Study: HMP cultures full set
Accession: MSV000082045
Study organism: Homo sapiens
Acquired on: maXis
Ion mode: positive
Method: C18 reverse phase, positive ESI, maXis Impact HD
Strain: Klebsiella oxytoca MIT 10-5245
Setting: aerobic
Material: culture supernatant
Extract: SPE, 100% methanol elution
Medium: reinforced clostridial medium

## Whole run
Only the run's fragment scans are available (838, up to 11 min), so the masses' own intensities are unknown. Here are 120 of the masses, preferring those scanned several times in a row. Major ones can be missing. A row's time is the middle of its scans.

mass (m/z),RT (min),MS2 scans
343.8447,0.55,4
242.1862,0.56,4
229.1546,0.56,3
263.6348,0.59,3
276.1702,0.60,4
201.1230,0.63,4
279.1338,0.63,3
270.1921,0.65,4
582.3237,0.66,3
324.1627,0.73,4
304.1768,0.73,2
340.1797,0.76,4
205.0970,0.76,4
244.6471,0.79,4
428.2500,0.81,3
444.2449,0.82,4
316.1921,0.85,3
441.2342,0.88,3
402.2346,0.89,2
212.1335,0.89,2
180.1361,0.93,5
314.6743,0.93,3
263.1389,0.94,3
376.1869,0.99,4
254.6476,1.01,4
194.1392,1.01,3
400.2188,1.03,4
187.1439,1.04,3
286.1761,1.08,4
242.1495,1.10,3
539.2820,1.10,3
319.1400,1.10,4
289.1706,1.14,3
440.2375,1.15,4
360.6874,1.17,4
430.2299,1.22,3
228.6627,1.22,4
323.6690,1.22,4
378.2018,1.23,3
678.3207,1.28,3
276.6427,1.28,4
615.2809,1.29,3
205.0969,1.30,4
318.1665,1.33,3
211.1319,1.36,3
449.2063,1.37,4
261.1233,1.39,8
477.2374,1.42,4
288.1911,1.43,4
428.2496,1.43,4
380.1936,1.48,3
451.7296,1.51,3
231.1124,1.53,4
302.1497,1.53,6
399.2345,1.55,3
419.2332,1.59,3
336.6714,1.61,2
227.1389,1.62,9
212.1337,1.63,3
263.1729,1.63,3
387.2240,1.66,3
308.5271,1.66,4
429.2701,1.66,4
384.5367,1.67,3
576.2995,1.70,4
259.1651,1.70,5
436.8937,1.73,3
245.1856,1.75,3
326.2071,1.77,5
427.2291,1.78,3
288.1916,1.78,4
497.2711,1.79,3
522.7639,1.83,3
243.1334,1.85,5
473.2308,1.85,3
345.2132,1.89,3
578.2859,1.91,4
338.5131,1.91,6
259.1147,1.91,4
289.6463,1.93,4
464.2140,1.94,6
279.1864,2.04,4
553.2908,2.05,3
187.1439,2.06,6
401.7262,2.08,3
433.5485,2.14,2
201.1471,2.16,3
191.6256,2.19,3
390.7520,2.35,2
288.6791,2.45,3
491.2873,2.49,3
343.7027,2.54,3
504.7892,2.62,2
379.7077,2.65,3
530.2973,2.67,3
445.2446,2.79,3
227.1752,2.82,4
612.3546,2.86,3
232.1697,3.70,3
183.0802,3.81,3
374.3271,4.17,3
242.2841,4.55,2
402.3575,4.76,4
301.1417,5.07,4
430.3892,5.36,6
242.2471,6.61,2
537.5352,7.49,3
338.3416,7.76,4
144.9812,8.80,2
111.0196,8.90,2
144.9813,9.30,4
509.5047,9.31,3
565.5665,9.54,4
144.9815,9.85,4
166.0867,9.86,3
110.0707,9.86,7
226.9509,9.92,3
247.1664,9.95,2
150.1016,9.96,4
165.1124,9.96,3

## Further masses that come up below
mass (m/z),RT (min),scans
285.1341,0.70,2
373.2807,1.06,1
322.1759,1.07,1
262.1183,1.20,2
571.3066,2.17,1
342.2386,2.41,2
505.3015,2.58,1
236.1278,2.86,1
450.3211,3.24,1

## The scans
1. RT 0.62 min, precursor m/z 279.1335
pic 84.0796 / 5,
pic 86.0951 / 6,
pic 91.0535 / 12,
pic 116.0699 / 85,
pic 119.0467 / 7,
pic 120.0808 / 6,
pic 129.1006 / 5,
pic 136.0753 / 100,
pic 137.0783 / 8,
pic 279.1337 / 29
Putatively tyrosyl-proline (C14H18N2O4, [M+H]+): NC(Cc1ccc(O)cc1)C(=O)N1CCCC1C(=O)O. Belongs to Organic acids and derivatives / Carboxylic acids and derivatives.
Fragment ions: 84.0796 C5H10N+; 86.0951 C5H12N+; 91.0535 C7H7+ benzyl/tropylium; 116.0699 C5H10NO2+; 136.0753 C8H10NO+ tyrosine immonium; 279.1337 precursor

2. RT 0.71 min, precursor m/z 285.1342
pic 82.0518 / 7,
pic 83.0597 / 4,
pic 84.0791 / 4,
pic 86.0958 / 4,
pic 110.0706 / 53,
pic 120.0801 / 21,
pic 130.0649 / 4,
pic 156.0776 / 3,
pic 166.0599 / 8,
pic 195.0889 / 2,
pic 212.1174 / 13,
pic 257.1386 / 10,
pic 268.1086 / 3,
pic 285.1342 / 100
[M+H]+ of C15H16N4O2; a weak lead is CYCLO(-HIS-PHE), O=C1NC(Cc2cnc[nH]2)C(=O)NC1Cc1ccccc1 or something close to it. Confidence 0.69. Class: Carboxylic acids and derivatives.
Fragment ions: 83.0597 C4H7N2+; 86.0958 C5H12N+; 110.0706 C5H8N3+; 130.0649 C9H8N+; 166.0599 C7H8N3O2+; 212.1174 C13H14N3+; 257.1386 C14H17N4O+; 268.1086 C15H14N3O2+; 285.1342 precursor

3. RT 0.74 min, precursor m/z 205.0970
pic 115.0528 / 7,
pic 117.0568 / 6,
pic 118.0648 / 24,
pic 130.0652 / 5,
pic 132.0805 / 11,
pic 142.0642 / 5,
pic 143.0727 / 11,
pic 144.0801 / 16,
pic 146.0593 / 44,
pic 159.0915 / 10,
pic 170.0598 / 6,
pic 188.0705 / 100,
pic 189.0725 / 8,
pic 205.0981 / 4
Putatively Tryptophan (C11H12N2O2, [M+H]+): NC(Cc1c[nH]c2ccccc12)C(=O)O No standard was run, so an isomer is possible. Belongs to Indoles and derivatives.
Fragment ions: 115.0528 C9H7+; 118.0648 C8H8N+; 130.0652 C9H8N+ indolylmethyl (quinolinium); 132.0805 C9H10N+; 142.0642 C10H8N+; 143.0727 C10H9N+•; 144.0801 C10H10N+; 146.0593 C9H8NO+; 159.0915 C10H11N2+ tryptophan immonium; 170.0598 C11H8NO+; 188.0705 C11H10NO2+; 205.0981 precursor

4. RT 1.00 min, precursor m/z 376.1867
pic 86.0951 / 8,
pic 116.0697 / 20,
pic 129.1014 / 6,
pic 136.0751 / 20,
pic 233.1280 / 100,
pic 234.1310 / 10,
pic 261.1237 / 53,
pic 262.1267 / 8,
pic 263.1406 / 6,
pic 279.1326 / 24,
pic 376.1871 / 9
Likely Pro-Tyr-Pro, O=C(NC(Cc1ccc(O)cc1)C(=O)N1CCCC1C(=O)O)C1CCCN1 or a close isomer (C19H25N3O5, [M+H]+). Confidence 0.73.
Fragment ions: 86.0951 C5H12N+; 116.0697 C5H10NO2+; 136.0751 C8H10NO+; 233.1280 C13H17N2O2+; 261.1237 C14H17N2O3+; 279.1326 C14H19N2O4+; 376.1871 precursor

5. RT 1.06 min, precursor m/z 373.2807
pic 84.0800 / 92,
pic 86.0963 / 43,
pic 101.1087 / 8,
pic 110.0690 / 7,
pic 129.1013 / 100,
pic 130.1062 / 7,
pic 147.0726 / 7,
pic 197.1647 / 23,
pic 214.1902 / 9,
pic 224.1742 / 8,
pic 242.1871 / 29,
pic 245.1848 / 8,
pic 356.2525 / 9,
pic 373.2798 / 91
[M+H]+ of C18H36N4O4; a weak lead is Lys-Ile-Leu, CCC(C)C(NC(=O)C(N)CCCCN)C(=O)NC(CC(C)C)C(=O)O or something close to it. Confidence 0.51.
Fragment ions: 84.0800 C5H10N+; 86.0963 C5H12N+; 197.1647 C11H21N2O+; 214.1902 C11H24N3O+; 224.1742 C12H22N3O+; 245.1848 C12H25N2O3+; 356.2525 C18H34N3O4+; 373.2798 precursor

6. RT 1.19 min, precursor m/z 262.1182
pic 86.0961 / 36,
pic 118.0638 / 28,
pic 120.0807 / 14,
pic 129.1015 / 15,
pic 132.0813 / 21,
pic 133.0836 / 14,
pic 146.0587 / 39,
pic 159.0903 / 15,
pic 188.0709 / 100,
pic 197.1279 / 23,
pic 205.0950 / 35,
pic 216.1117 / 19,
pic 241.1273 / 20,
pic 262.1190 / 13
[M+H]+ of C13H15N3O3; a weak lead is Glycyl-tryptophan, NCC(=O)NC(Cc1c[nH]c2ccccc12)C(=O)O or something close to it. Confidence 0.66. Class: Carboxylic acids and derivatives.
Fragment ions: 86.0961 C5H12N+; 118.0638 C8H8N+; 132.0813 C9H10N+; 146.0587 C9H8NO+; 159.0903 C10H11N2+; 188.0709 C11H10NO2+; 205.0950 C11H13N2O2+; 216.1117 C12H14N3O+; 262.1190 precursor

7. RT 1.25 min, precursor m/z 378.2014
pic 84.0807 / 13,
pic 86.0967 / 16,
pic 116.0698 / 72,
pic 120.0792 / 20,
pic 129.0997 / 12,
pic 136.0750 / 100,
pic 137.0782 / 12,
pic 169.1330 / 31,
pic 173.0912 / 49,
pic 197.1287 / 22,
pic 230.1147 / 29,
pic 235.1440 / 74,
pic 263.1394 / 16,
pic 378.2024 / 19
[M+H]+ of C19H27N3O5; a weak lead is Tyr-Val-Pro, CC(C)C(NC(=O)C(N)Cc1ccc(O)cc1)C(=O)N1CCCC1C(=O)O or something close to it. Confidence 0.62. Class: Carboxylic acids and derivatives.
Fragment ions: 84.0807 C5H10N+; 86.0967 C5H12N+; 116.0698 C5H10NO2+; 136.0750 C8H10NO+; 169.1330 C9H17N2O+; 173.0912 C7H13N2O3+; 197.1287 C10H17N2O2+; 235.1440 C13H19N2O2+; 263.1394 C14H19N2O3+; 378.2024 precursor

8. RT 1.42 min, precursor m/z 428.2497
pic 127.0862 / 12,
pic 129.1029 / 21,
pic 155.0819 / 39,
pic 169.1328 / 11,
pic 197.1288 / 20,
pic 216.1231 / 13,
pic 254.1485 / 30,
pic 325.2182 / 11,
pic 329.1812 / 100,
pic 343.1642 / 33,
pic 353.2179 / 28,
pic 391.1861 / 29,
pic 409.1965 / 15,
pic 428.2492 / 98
Likely CC(C)C(N)C(=O)N1CCCC1C(=O)NCC(=O)NC(C(=O)NCC(=O)O)C(C)C or a close isomer (C19H33N5O6, [M+H]+). Confidence 0.72. Class: Polypeptides.
Fragment ions: 127.0862 C6H11N2O+; 155.0819 C7H11N2O2+; 169.1328 C9H17N2O+; 197.1288 C10H17N2O2+; 254.1485 C12H20N3O3+; 329.1812 C14H25N4O5+; 353.2179 C17H29N4O4+; 428.2492 precursor

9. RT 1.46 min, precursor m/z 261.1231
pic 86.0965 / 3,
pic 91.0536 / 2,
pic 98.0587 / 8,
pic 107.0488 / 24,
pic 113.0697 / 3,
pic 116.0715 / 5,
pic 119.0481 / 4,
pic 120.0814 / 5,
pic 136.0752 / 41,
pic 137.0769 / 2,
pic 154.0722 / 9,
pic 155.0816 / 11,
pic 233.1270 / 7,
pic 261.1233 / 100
Level 3: C14H16N2O3 | [M+H]+ | cyclo(tyrosyl-prolyl) or isomer | O=C1C(Cc2ccc(O)cc2)N=C(O)C2CCCN12. Compound class: Carboxylic acids and derivatives.
Fragment ions: 91.0536 C7H7+; 98.0587 C5H8NO+; 107.0488 C7H7O+; 113.0697 C5H9N2O+; 119.0481 C8H7O+; 136.0752 C8H10NO+; 154.0722 C7H10N2O2+•; 155.0816 C7H11N2O2+; 233.1270 C13H17N2O2+; 261.1233 precursor

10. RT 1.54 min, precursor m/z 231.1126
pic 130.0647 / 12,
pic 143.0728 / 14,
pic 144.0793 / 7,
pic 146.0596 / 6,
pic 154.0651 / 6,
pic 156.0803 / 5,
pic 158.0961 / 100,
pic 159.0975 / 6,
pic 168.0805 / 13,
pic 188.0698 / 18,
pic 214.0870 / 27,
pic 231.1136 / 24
Tetrahydroharman-3-carboxylic acid, C13H14N2O2, [M+H]+, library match (level 2). SMILES CC1NC(C(=O)O)Cc2c1[nH]c1ccccc21. (Alkaloids and derivatives / Harmala alkaloids).
Fragment ions: 130.0647 C9H8N+ indolylmethyl (quinolinium); 143.0728 C10H9N+•; 144.0793 C10H10N+; 146.0596 C9H8NO+; 154.0651 C11H8N+; 156.0803 C11H10N+; 158.0961 C11H12N+; 168.0805 C12H10N+; 188.0698 C11H10NO2+; 214.0870 C13H12NO2+; 231.1136 precursor

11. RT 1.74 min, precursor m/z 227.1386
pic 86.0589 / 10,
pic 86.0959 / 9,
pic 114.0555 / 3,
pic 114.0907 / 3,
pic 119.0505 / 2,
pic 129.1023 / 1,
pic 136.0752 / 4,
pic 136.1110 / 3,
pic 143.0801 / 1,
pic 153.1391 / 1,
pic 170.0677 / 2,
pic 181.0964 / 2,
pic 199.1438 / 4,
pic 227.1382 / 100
[M+H]+ of C11H18N2O3. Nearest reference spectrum cyclo(L-Leu-L-4-Hyp), CC(C)CC1NC(=O)C2CC(O)CN2C1=O; the fit is partial, so an isomer is as likely. Compound class: Carboxylic acids and derivatives.
Fragment ions: 86.0589 C4H8NO+; 86.0959 C5H12N+; 114.0555 C5H8NO2+; 114.0907 C6H12NO+; 136.1110 C9H14N+; 143.0801 C6H11N2O2+; 153.1391 C9H17N2+; 199.1438 C10H19N2O2+; 227.1382 precursor

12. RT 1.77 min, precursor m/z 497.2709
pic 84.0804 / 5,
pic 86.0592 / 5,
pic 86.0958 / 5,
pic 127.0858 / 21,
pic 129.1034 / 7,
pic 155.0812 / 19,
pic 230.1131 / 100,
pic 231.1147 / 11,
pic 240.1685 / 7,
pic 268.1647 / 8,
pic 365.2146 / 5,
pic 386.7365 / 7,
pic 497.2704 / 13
[M+H]+ of C22H36N6O7; a weak lead is CCC(C)C(NC(=O)C1CCCN1C(=O)CN)C(=O)N1CCCC1C(=O)NC(CC(N)=O)C(=O)O or something close to it. Confidence 0.52. Class: Polypeptides.
Fragment ions: 84.0804 C5H10N+; 86.0592 C4H8NO+; 86.0958 C5H12N+; 127.0858 C6H11N2O+; 155.0812 C7H11N2O2+; 230.1131 C9H16N3O4+; 268.1647 C13H22N3O3+; 497.2704 precursor

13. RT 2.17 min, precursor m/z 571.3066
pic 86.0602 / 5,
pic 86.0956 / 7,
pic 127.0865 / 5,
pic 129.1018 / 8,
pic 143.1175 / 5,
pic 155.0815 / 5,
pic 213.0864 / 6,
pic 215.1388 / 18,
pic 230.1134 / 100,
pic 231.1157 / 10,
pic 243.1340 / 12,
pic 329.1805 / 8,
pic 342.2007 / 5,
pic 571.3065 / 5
[M+H]+ of C25H42N6O9; a weak lead is CCC(C)C(NC(=O)C(N)CCC(=O)O)C(=O)NC(C(=O)N1CCCC1C(=O)NC(CC(N)=O)C(=O)O)C(C)C or something close to it. Confidence 0.51.
Fragment ions: 86.0602 C4H8NO+; 86.0956 C5H12N+; 127.0865 C6H11N2O+; 143.1175 C7H15N2O+; 155.0815 C7H11N2O2+; 215.1388 C10H19N2O3+; 230.1134 C9H16N3O4+; 342.2007 C16H28N3O5+; 571.3065 precursor
Chance of each structure for C25H42N6O9 [M+H]+: CCC(C)C(NC(=O)C(N)CCC(=O)O)C(=O)NC(C(=O)N1CCCC1C(=O)NC(CC(N)=O)C(=O)O)C(C)C: 0.13; none of these: 0.87

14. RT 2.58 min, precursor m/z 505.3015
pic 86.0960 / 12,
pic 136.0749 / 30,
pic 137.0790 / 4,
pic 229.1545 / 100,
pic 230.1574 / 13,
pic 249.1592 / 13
[M+H]+ of C26H40N4O6; a weak lead is CCC(C)C(NC(=O)C1CCCN1C(=O)C(NC(=O)C(N)Cc1ccc(O)cc1)C(C)CC)C(=O)O or something close to it. Confidence 0.53. Class: Polypeptides.
Fragment ions: 86.0960 C5H12N+; 136.0749 C8H10NO+; 229.1545 C11H21N2O3+; 249.1592 C14H21N2O2+
Chance of each structure for C26H40N4O6 [M+H]+: CCC(C)C(NC(=O)C1CCCN1C(=O)C(NC(=O)C(N)Cc1ccc(O)cc1)C(C)CC)C(=O)O: 0.38; CCC(C)C(NC(=O)C1CCCN1C(=O)C(CC(C)C)NC(=O)C(N)Cc1ccc(O)cc1)C(=O)O (in silico): 0.03; CCC(C)C(NC(=O)C(N)Cc1ccc(O)cc1)C(=O)N1CCCC1C(=O)NC(CC(C)C)C(=O)O (in silico): 0.03; none of these: 0.56

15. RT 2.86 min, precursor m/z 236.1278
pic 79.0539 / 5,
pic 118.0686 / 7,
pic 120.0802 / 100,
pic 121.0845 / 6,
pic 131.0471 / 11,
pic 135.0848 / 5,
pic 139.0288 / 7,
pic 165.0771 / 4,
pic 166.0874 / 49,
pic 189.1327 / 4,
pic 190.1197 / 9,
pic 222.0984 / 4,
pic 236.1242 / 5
[M+H]+ of C13H17NO3: Phe-C4:0, CCCC(=O)NC(Cc1ccccc1)C(=O)O, or an isomer much like it. Confidence 0.92. Class: Carboxylic acids and derivatives. This scan alone may not settle the call.
Fragment ions: 79.0539 C6H7+
Chance of each structure for C13H17NO3 [M+H]+: Phe-C4:0, CCCC(=O)NC(Cc1ccccc1)C(=O)O: 0.20; 2-(2-methylpropanoylamino)-3-phenylpropanoic acid, CC(C)C(=O)NC(Cc1ccccc1)C(=O)O: 0.07; none of these: 0.73

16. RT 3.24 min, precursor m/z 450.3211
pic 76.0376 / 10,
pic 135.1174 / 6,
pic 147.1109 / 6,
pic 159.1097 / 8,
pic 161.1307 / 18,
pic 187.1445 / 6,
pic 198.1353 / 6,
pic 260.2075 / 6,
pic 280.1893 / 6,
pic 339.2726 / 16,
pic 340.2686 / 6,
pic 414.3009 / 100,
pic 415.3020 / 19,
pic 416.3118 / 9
[M+H]+ of C26H43NO5; best candidate, uncertain: glycodeoxycholic acid, CC(CCC(=O)NCC(=O)O)C1CCC2C3CCC4CC(O)CCC4(C)C3CC(O)C12C. Confidence 0.57. Class: Steroids and steroid derivatives.
Fragment ions: 135.1174 C10H15+; 280.1893 C16H26NO3+; 414.3009 C26H40NO3+
Chance of each structure for C26H43NO5 [M+H]+: glycodeoxycholic acid, CC(CCC(=O)NCC(=O)O)C1CCC2C3CCC4CC(O)CCC4(C)C3CC(O)C12C: 0.57; Glycohyodeoxycholic acid, CC(CCC(=O)NCC(=O)O)C1CCC2C3CC(O)C4CC(O)CCC4(C)C3CCC12C: 0.06; none of these: 0.37

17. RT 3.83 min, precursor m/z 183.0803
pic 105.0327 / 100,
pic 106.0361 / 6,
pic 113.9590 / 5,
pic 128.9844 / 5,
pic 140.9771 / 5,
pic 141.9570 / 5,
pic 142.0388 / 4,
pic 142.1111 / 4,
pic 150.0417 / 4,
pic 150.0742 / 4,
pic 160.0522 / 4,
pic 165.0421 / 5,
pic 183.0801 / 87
Likely Benzophenone, O=C(c1ccccc1)c1ccccc1 (C13H10O, [M+H]+). Confidence 0.87. Class: Benzene and substituted derivatives. This scan alone may not settle the call.
Fragment ions: 105.0327 C7H5O+ benzoyl; 183.0801 precursor
Chance of each structure for C13H10O [M+H]+: Benzophenone, O=C(c1ccccc1)c1ccccc1: 0.87; none of these: 0.13

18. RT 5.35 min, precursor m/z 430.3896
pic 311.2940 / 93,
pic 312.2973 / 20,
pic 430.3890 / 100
[M]+ of C25H52NO4; a weak lead is bis(2-hydroxyethyl)-methyl-(2-octadecanoyloxyethyl)azanium, CCCCCCCCCCCCCCCCCC(=O)OCC[N+](C)(CCO)CCO or something close to it. Confidence 0.62.
Fragment ions: 311.2940 C20H39O2+; 430.3890 precursor

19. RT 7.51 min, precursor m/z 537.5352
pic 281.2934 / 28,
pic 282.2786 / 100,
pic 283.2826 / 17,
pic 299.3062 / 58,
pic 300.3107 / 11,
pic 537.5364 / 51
[M+H]+ of C34H68N2O2; a weak lead is N-[2-(hexadecanoylamino)ethyl]hexadecanamide, CCCCCCCCCCCCCCCC(=O)NCCNC(=O)CCCCCCCCCCCCCCC or something close to it. Confidence 0.67. Class: Fatty Acyls.
Fragment ions: 281.2934 C18H37N2+; 282.2786 C18H36NO+; 299.3062 C18H39N2O+; 537.5364 precursor

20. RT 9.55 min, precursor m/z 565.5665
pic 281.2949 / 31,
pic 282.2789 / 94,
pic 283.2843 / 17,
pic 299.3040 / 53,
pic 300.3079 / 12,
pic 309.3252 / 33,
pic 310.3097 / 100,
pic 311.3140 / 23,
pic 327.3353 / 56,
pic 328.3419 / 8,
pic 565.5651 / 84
Likely N-[2-(hexadecanoylamino)ethyl]octadecanamide, CCCCCCCCCCCCCCCCCC(=O)NCCNC(=O)CCCCCCCCCCCCCCC or a close isomer (C36H72N2O2, [M+H]+). Confidence 0.73. Class: Fatty Acyls.
Fragment ions: 281.2949 C18H37N2+; 282.2789 C18H36NO+; 299.3040 C18H39N2O+; 309.3252 C20H41N2+; 310.3097 C20H40NO+; 327.3353 C20H43N2O+; 565.5651 precursor

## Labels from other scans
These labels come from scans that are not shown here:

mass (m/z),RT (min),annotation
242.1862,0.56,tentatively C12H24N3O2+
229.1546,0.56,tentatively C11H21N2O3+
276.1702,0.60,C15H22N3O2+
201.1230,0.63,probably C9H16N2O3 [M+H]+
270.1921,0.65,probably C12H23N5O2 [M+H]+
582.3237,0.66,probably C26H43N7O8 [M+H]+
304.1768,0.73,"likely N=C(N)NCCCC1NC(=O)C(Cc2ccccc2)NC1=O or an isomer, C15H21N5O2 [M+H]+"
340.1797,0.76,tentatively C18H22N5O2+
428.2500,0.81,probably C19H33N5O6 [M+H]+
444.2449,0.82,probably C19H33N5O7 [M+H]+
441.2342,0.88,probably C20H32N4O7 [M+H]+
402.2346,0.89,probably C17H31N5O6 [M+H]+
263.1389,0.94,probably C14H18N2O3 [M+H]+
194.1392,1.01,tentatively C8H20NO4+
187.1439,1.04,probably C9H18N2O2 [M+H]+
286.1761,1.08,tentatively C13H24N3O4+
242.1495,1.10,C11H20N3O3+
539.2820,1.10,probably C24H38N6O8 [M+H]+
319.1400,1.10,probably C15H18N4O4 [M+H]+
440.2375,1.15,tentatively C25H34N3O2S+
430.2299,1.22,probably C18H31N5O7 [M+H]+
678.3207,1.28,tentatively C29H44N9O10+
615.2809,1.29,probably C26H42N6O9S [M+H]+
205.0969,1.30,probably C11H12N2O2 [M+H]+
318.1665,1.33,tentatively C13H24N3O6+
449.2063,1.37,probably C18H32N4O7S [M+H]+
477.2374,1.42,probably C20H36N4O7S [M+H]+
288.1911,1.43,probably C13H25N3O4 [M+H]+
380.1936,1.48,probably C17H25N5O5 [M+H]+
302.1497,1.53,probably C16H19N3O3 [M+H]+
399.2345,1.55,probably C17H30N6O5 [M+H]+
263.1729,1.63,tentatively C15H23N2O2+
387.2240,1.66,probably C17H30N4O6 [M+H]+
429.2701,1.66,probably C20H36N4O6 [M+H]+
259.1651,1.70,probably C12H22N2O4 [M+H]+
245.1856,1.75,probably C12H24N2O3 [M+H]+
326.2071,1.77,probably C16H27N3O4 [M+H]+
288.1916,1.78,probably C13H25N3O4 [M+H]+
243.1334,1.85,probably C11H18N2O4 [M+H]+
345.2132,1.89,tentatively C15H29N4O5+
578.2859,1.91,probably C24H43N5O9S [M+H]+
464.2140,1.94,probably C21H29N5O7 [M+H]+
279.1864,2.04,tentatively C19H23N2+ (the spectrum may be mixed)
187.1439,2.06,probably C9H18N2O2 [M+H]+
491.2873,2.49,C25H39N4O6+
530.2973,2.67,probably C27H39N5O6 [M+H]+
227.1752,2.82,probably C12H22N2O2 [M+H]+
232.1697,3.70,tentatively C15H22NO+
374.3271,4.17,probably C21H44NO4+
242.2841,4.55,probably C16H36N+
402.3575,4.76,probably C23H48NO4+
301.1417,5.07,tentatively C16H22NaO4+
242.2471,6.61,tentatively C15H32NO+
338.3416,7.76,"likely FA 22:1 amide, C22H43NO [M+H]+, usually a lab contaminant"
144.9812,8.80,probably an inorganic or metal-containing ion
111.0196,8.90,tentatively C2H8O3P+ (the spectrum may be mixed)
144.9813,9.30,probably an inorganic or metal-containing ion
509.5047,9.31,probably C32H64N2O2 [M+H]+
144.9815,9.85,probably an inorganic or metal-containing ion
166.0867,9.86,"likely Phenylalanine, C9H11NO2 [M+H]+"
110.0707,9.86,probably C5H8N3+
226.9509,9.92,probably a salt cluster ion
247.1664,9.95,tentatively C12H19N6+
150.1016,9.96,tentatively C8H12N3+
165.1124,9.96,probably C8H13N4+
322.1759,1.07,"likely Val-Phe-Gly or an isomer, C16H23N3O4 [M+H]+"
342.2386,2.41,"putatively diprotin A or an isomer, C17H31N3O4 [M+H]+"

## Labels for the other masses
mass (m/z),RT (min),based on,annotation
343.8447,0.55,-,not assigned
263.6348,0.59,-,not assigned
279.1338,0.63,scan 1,"putatively tyrosyl-proline, C14H18N2O4 [M+H]+"
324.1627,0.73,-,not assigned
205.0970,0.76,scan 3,"putatively Tryptophan, C11H12N2O2 [M+H]+"
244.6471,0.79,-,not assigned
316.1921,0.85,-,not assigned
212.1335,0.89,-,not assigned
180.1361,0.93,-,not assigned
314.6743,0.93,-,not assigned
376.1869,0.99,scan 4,"likely Pro-Tyr-Pro or an isomer, C19H25N3O5 [M+H]+"
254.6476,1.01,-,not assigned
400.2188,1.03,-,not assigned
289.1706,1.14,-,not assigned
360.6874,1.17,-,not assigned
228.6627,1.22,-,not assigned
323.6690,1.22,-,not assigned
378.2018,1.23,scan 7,"tentatively Tyr-Val-Pro or an isomer, C19H27N3O5 [M+H]+"
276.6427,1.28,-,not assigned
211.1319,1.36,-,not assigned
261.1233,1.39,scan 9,"tentatively cyclo(tyrosyl-prolyl) or an isomer, C14H16N2O3 [M+H]+"
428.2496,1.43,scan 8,"likely CC(C)C(N)C(=O)N1CCCC1C(=O)NCC(=O)NC(C(=O)NCC(=O)O)C(C)C or an isomer, C19H33N5O6 [M+H]+"
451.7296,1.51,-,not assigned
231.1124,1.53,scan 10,"putatively Tetrahydroharman-3-carboxylic acid, C13H14N2O2 [M+H]+"
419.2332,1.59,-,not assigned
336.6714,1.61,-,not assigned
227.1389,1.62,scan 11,"tentatively cyclo(L-Leu-L-4-Hyp) or an isomer, C11H18N2O3 [M+H]+"
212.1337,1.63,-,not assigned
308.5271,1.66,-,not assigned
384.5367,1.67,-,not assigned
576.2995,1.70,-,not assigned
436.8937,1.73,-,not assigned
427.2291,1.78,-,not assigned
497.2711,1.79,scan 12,"tentatively CCC(C)C(NC(=O)C1CCCN1C(=O)CN)C(=O)N1CCCC1C(=O)NC(CC(N)=O)C(=O)O or an isomer, C22H36N6O7 [M+H]+"
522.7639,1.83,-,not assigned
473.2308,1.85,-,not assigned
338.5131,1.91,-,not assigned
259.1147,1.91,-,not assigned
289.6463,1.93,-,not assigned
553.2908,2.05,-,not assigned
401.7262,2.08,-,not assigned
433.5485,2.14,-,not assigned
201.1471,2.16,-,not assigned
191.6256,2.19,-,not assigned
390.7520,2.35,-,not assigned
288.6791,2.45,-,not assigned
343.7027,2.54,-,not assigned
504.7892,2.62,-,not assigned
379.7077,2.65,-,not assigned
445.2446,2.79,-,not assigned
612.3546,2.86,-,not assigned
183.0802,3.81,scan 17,"likely Benzophenone, C13H10O [M+H]+, usually a lab contaminant"
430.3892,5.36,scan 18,"tentatively bis(2-hydroxyethyl)-methyl-(2-octadecanoyloxyethyl)azanium or an isomer, C25H52NO4 [M]+, usually a lab contaminant"
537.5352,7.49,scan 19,"tentatively N-[2-(hexadecanoylamino)ethyl]hexadecanamide or an isomer, C34H68N2O2 [M+H]+, usually a lab contaminant"
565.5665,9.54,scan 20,"likely N-[2-(hexadecanoylamino)ethyl]octadecanamide or an isomer, C36H72N2O2 [M+H]+, usually a lab contaminant"
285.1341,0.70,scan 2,"tentatively CYCLO(-HIS-PHE) or an isomer, C15H16N4O2 [M+H]+"
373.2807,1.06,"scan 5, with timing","tentatively Lys-Ile-Leu or an isomer, C18H36N4O4 [M+H]+, though it may just be [2M+H]+ of the molecule that gives 187.1439 (C9H18N2O2)"
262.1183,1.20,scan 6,"tentatively Glycyl-tryptophan or an isomer, C13H15N3O3 [M+H]+"
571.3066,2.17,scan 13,"tentatively CCC(C)C(NC(=O)C(N)CCC(=O)O)C(=O)NC(C(=O)N1CCCC1C(=O)NC(CC(N)=O)C(=O)O)C(C)C or an isomer, C25H42N6O9 [M+H]+"
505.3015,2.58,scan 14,"tentatively CCC(C)C(NC(=O)C1CCCN1C(=O)C(NC(=O)C(N)Cc1ccc(O)cc1)C(C)CC)C(=O)O or an isomer, C26H40N4O6 [M+H]+"
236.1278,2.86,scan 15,"likely Phe-C4:0 or an isomer, C13H17NO3 [M+H]+"
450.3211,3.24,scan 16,"tentatively glycodeoxycholic acid, C26H43NO5 [M+H]+"

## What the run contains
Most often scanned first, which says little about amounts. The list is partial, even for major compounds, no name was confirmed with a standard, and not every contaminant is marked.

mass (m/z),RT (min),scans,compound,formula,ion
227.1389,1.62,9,tentatively cyclo(L-Leu-L-4-Hyp) or an isomer,C11H18N2O3,[M+H]+
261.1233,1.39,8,tentatively cyclo(tyrosyl-prolyl) or an isomer,C14H16N2O3,[M+H]+
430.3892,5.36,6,"tentatively bis(2-hydroxyethyl)-methyl-(2-octadecanoyloxyethyl)azanium or an isomer, usually a lab contaminant",C25H52NO4,[M]+
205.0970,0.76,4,putatively Tryptophan,C11H12N2O2,[M+H]+
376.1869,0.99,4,likely Pro-Tyr-Pro or an isomer,C19H25N3O5,[M+H]+
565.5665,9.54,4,"likely N-[2-(hexadecanoylamino)ethyl]octadecanamide or an isomer, usually a lab contaminant",C36H72N2O2,[M+H]+
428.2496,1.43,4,likely CC(C)C(N)C(=O)N1CCCC1C(=O)NCC(=O)NC(C(=O)NCC(=O)O)C(C)C or an isomer,C19H33N5O6,[M+H]+
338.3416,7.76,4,"likely FA 22:1 amide, usually a lab contaminant",C22H43NO,[M+H]+
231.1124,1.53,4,putatively Tetrahydroharman-3-carboxylic acid,C13H14N2O2,[M+H]+
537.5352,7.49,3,"tentatively N-[2-(hexadecanoylamino)ethyl]hexadecanamide or an isomer, usually a lab contaminant",C34H68N2O2,[M+H]+
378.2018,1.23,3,tentatively Tyr-Val-Pro or an isomer,C19H27N3O5,[M+H]+
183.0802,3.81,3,"likely Benzophenone, usually a lab contaminant",C13H10O,[M+H]+
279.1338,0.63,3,putatively tyrosyl-proline,C14H18N2O4,[M+H]+
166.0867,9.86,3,likely Phenylalanine,C9H11NO2,[M+H]+
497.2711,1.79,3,tentatively CCC(C)C(NC(=O)C1CCCN1C(=O)CN)C(=O)N1CCCC1C(=O)NC(CC(N)=O)C(=O)O or an isomer,C22H36N6O7,[M+H]+
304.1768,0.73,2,likely N=C(N)NCCCC1NC(=O)C(Cc2ccccc2)NC1=O or an isomer,C15H21N5O2,[M+H]+
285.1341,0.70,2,tentatively CYCLO(-HIS-PHE) or an isomer,C15H16N4O2,[M+H]+
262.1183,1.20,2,tentatively Glycyl-tryptophan or an isomer,C13H15N3O3,[M+H]+
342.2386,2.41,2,putatively diprotin A or an isomer,C17H31N3O4,[M+H]+
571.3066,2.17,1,tentatively CCC(C)C(NC(=O)C(N)CCC(=O)O)C(=O)NC(C(=O)N1CCCC1C(=O)NC(CC(N)=O)C(=O)O)C(C)C or an isomer,C25H42N6O9,[M+H]+
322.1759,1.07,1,likely Val-Phe-Gly or an isomer,C16H23N3O4,[M+H]+
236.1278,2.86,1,likely Phe-C4:0 or an isomer,C13H17NO3,[M+H]+
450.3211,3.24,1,tentatively glycodeoxycholic acid,C26H43NO5,[M+H]+
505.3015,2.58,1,tentatively CCC(C)C(NC(=O)C1CCCN1C(=O)C(NC(=O)C(N)Cc1ccc(O)cc1)C(C)CC)C(=O)O or an isomer,C26H40N4O6,[M+H]+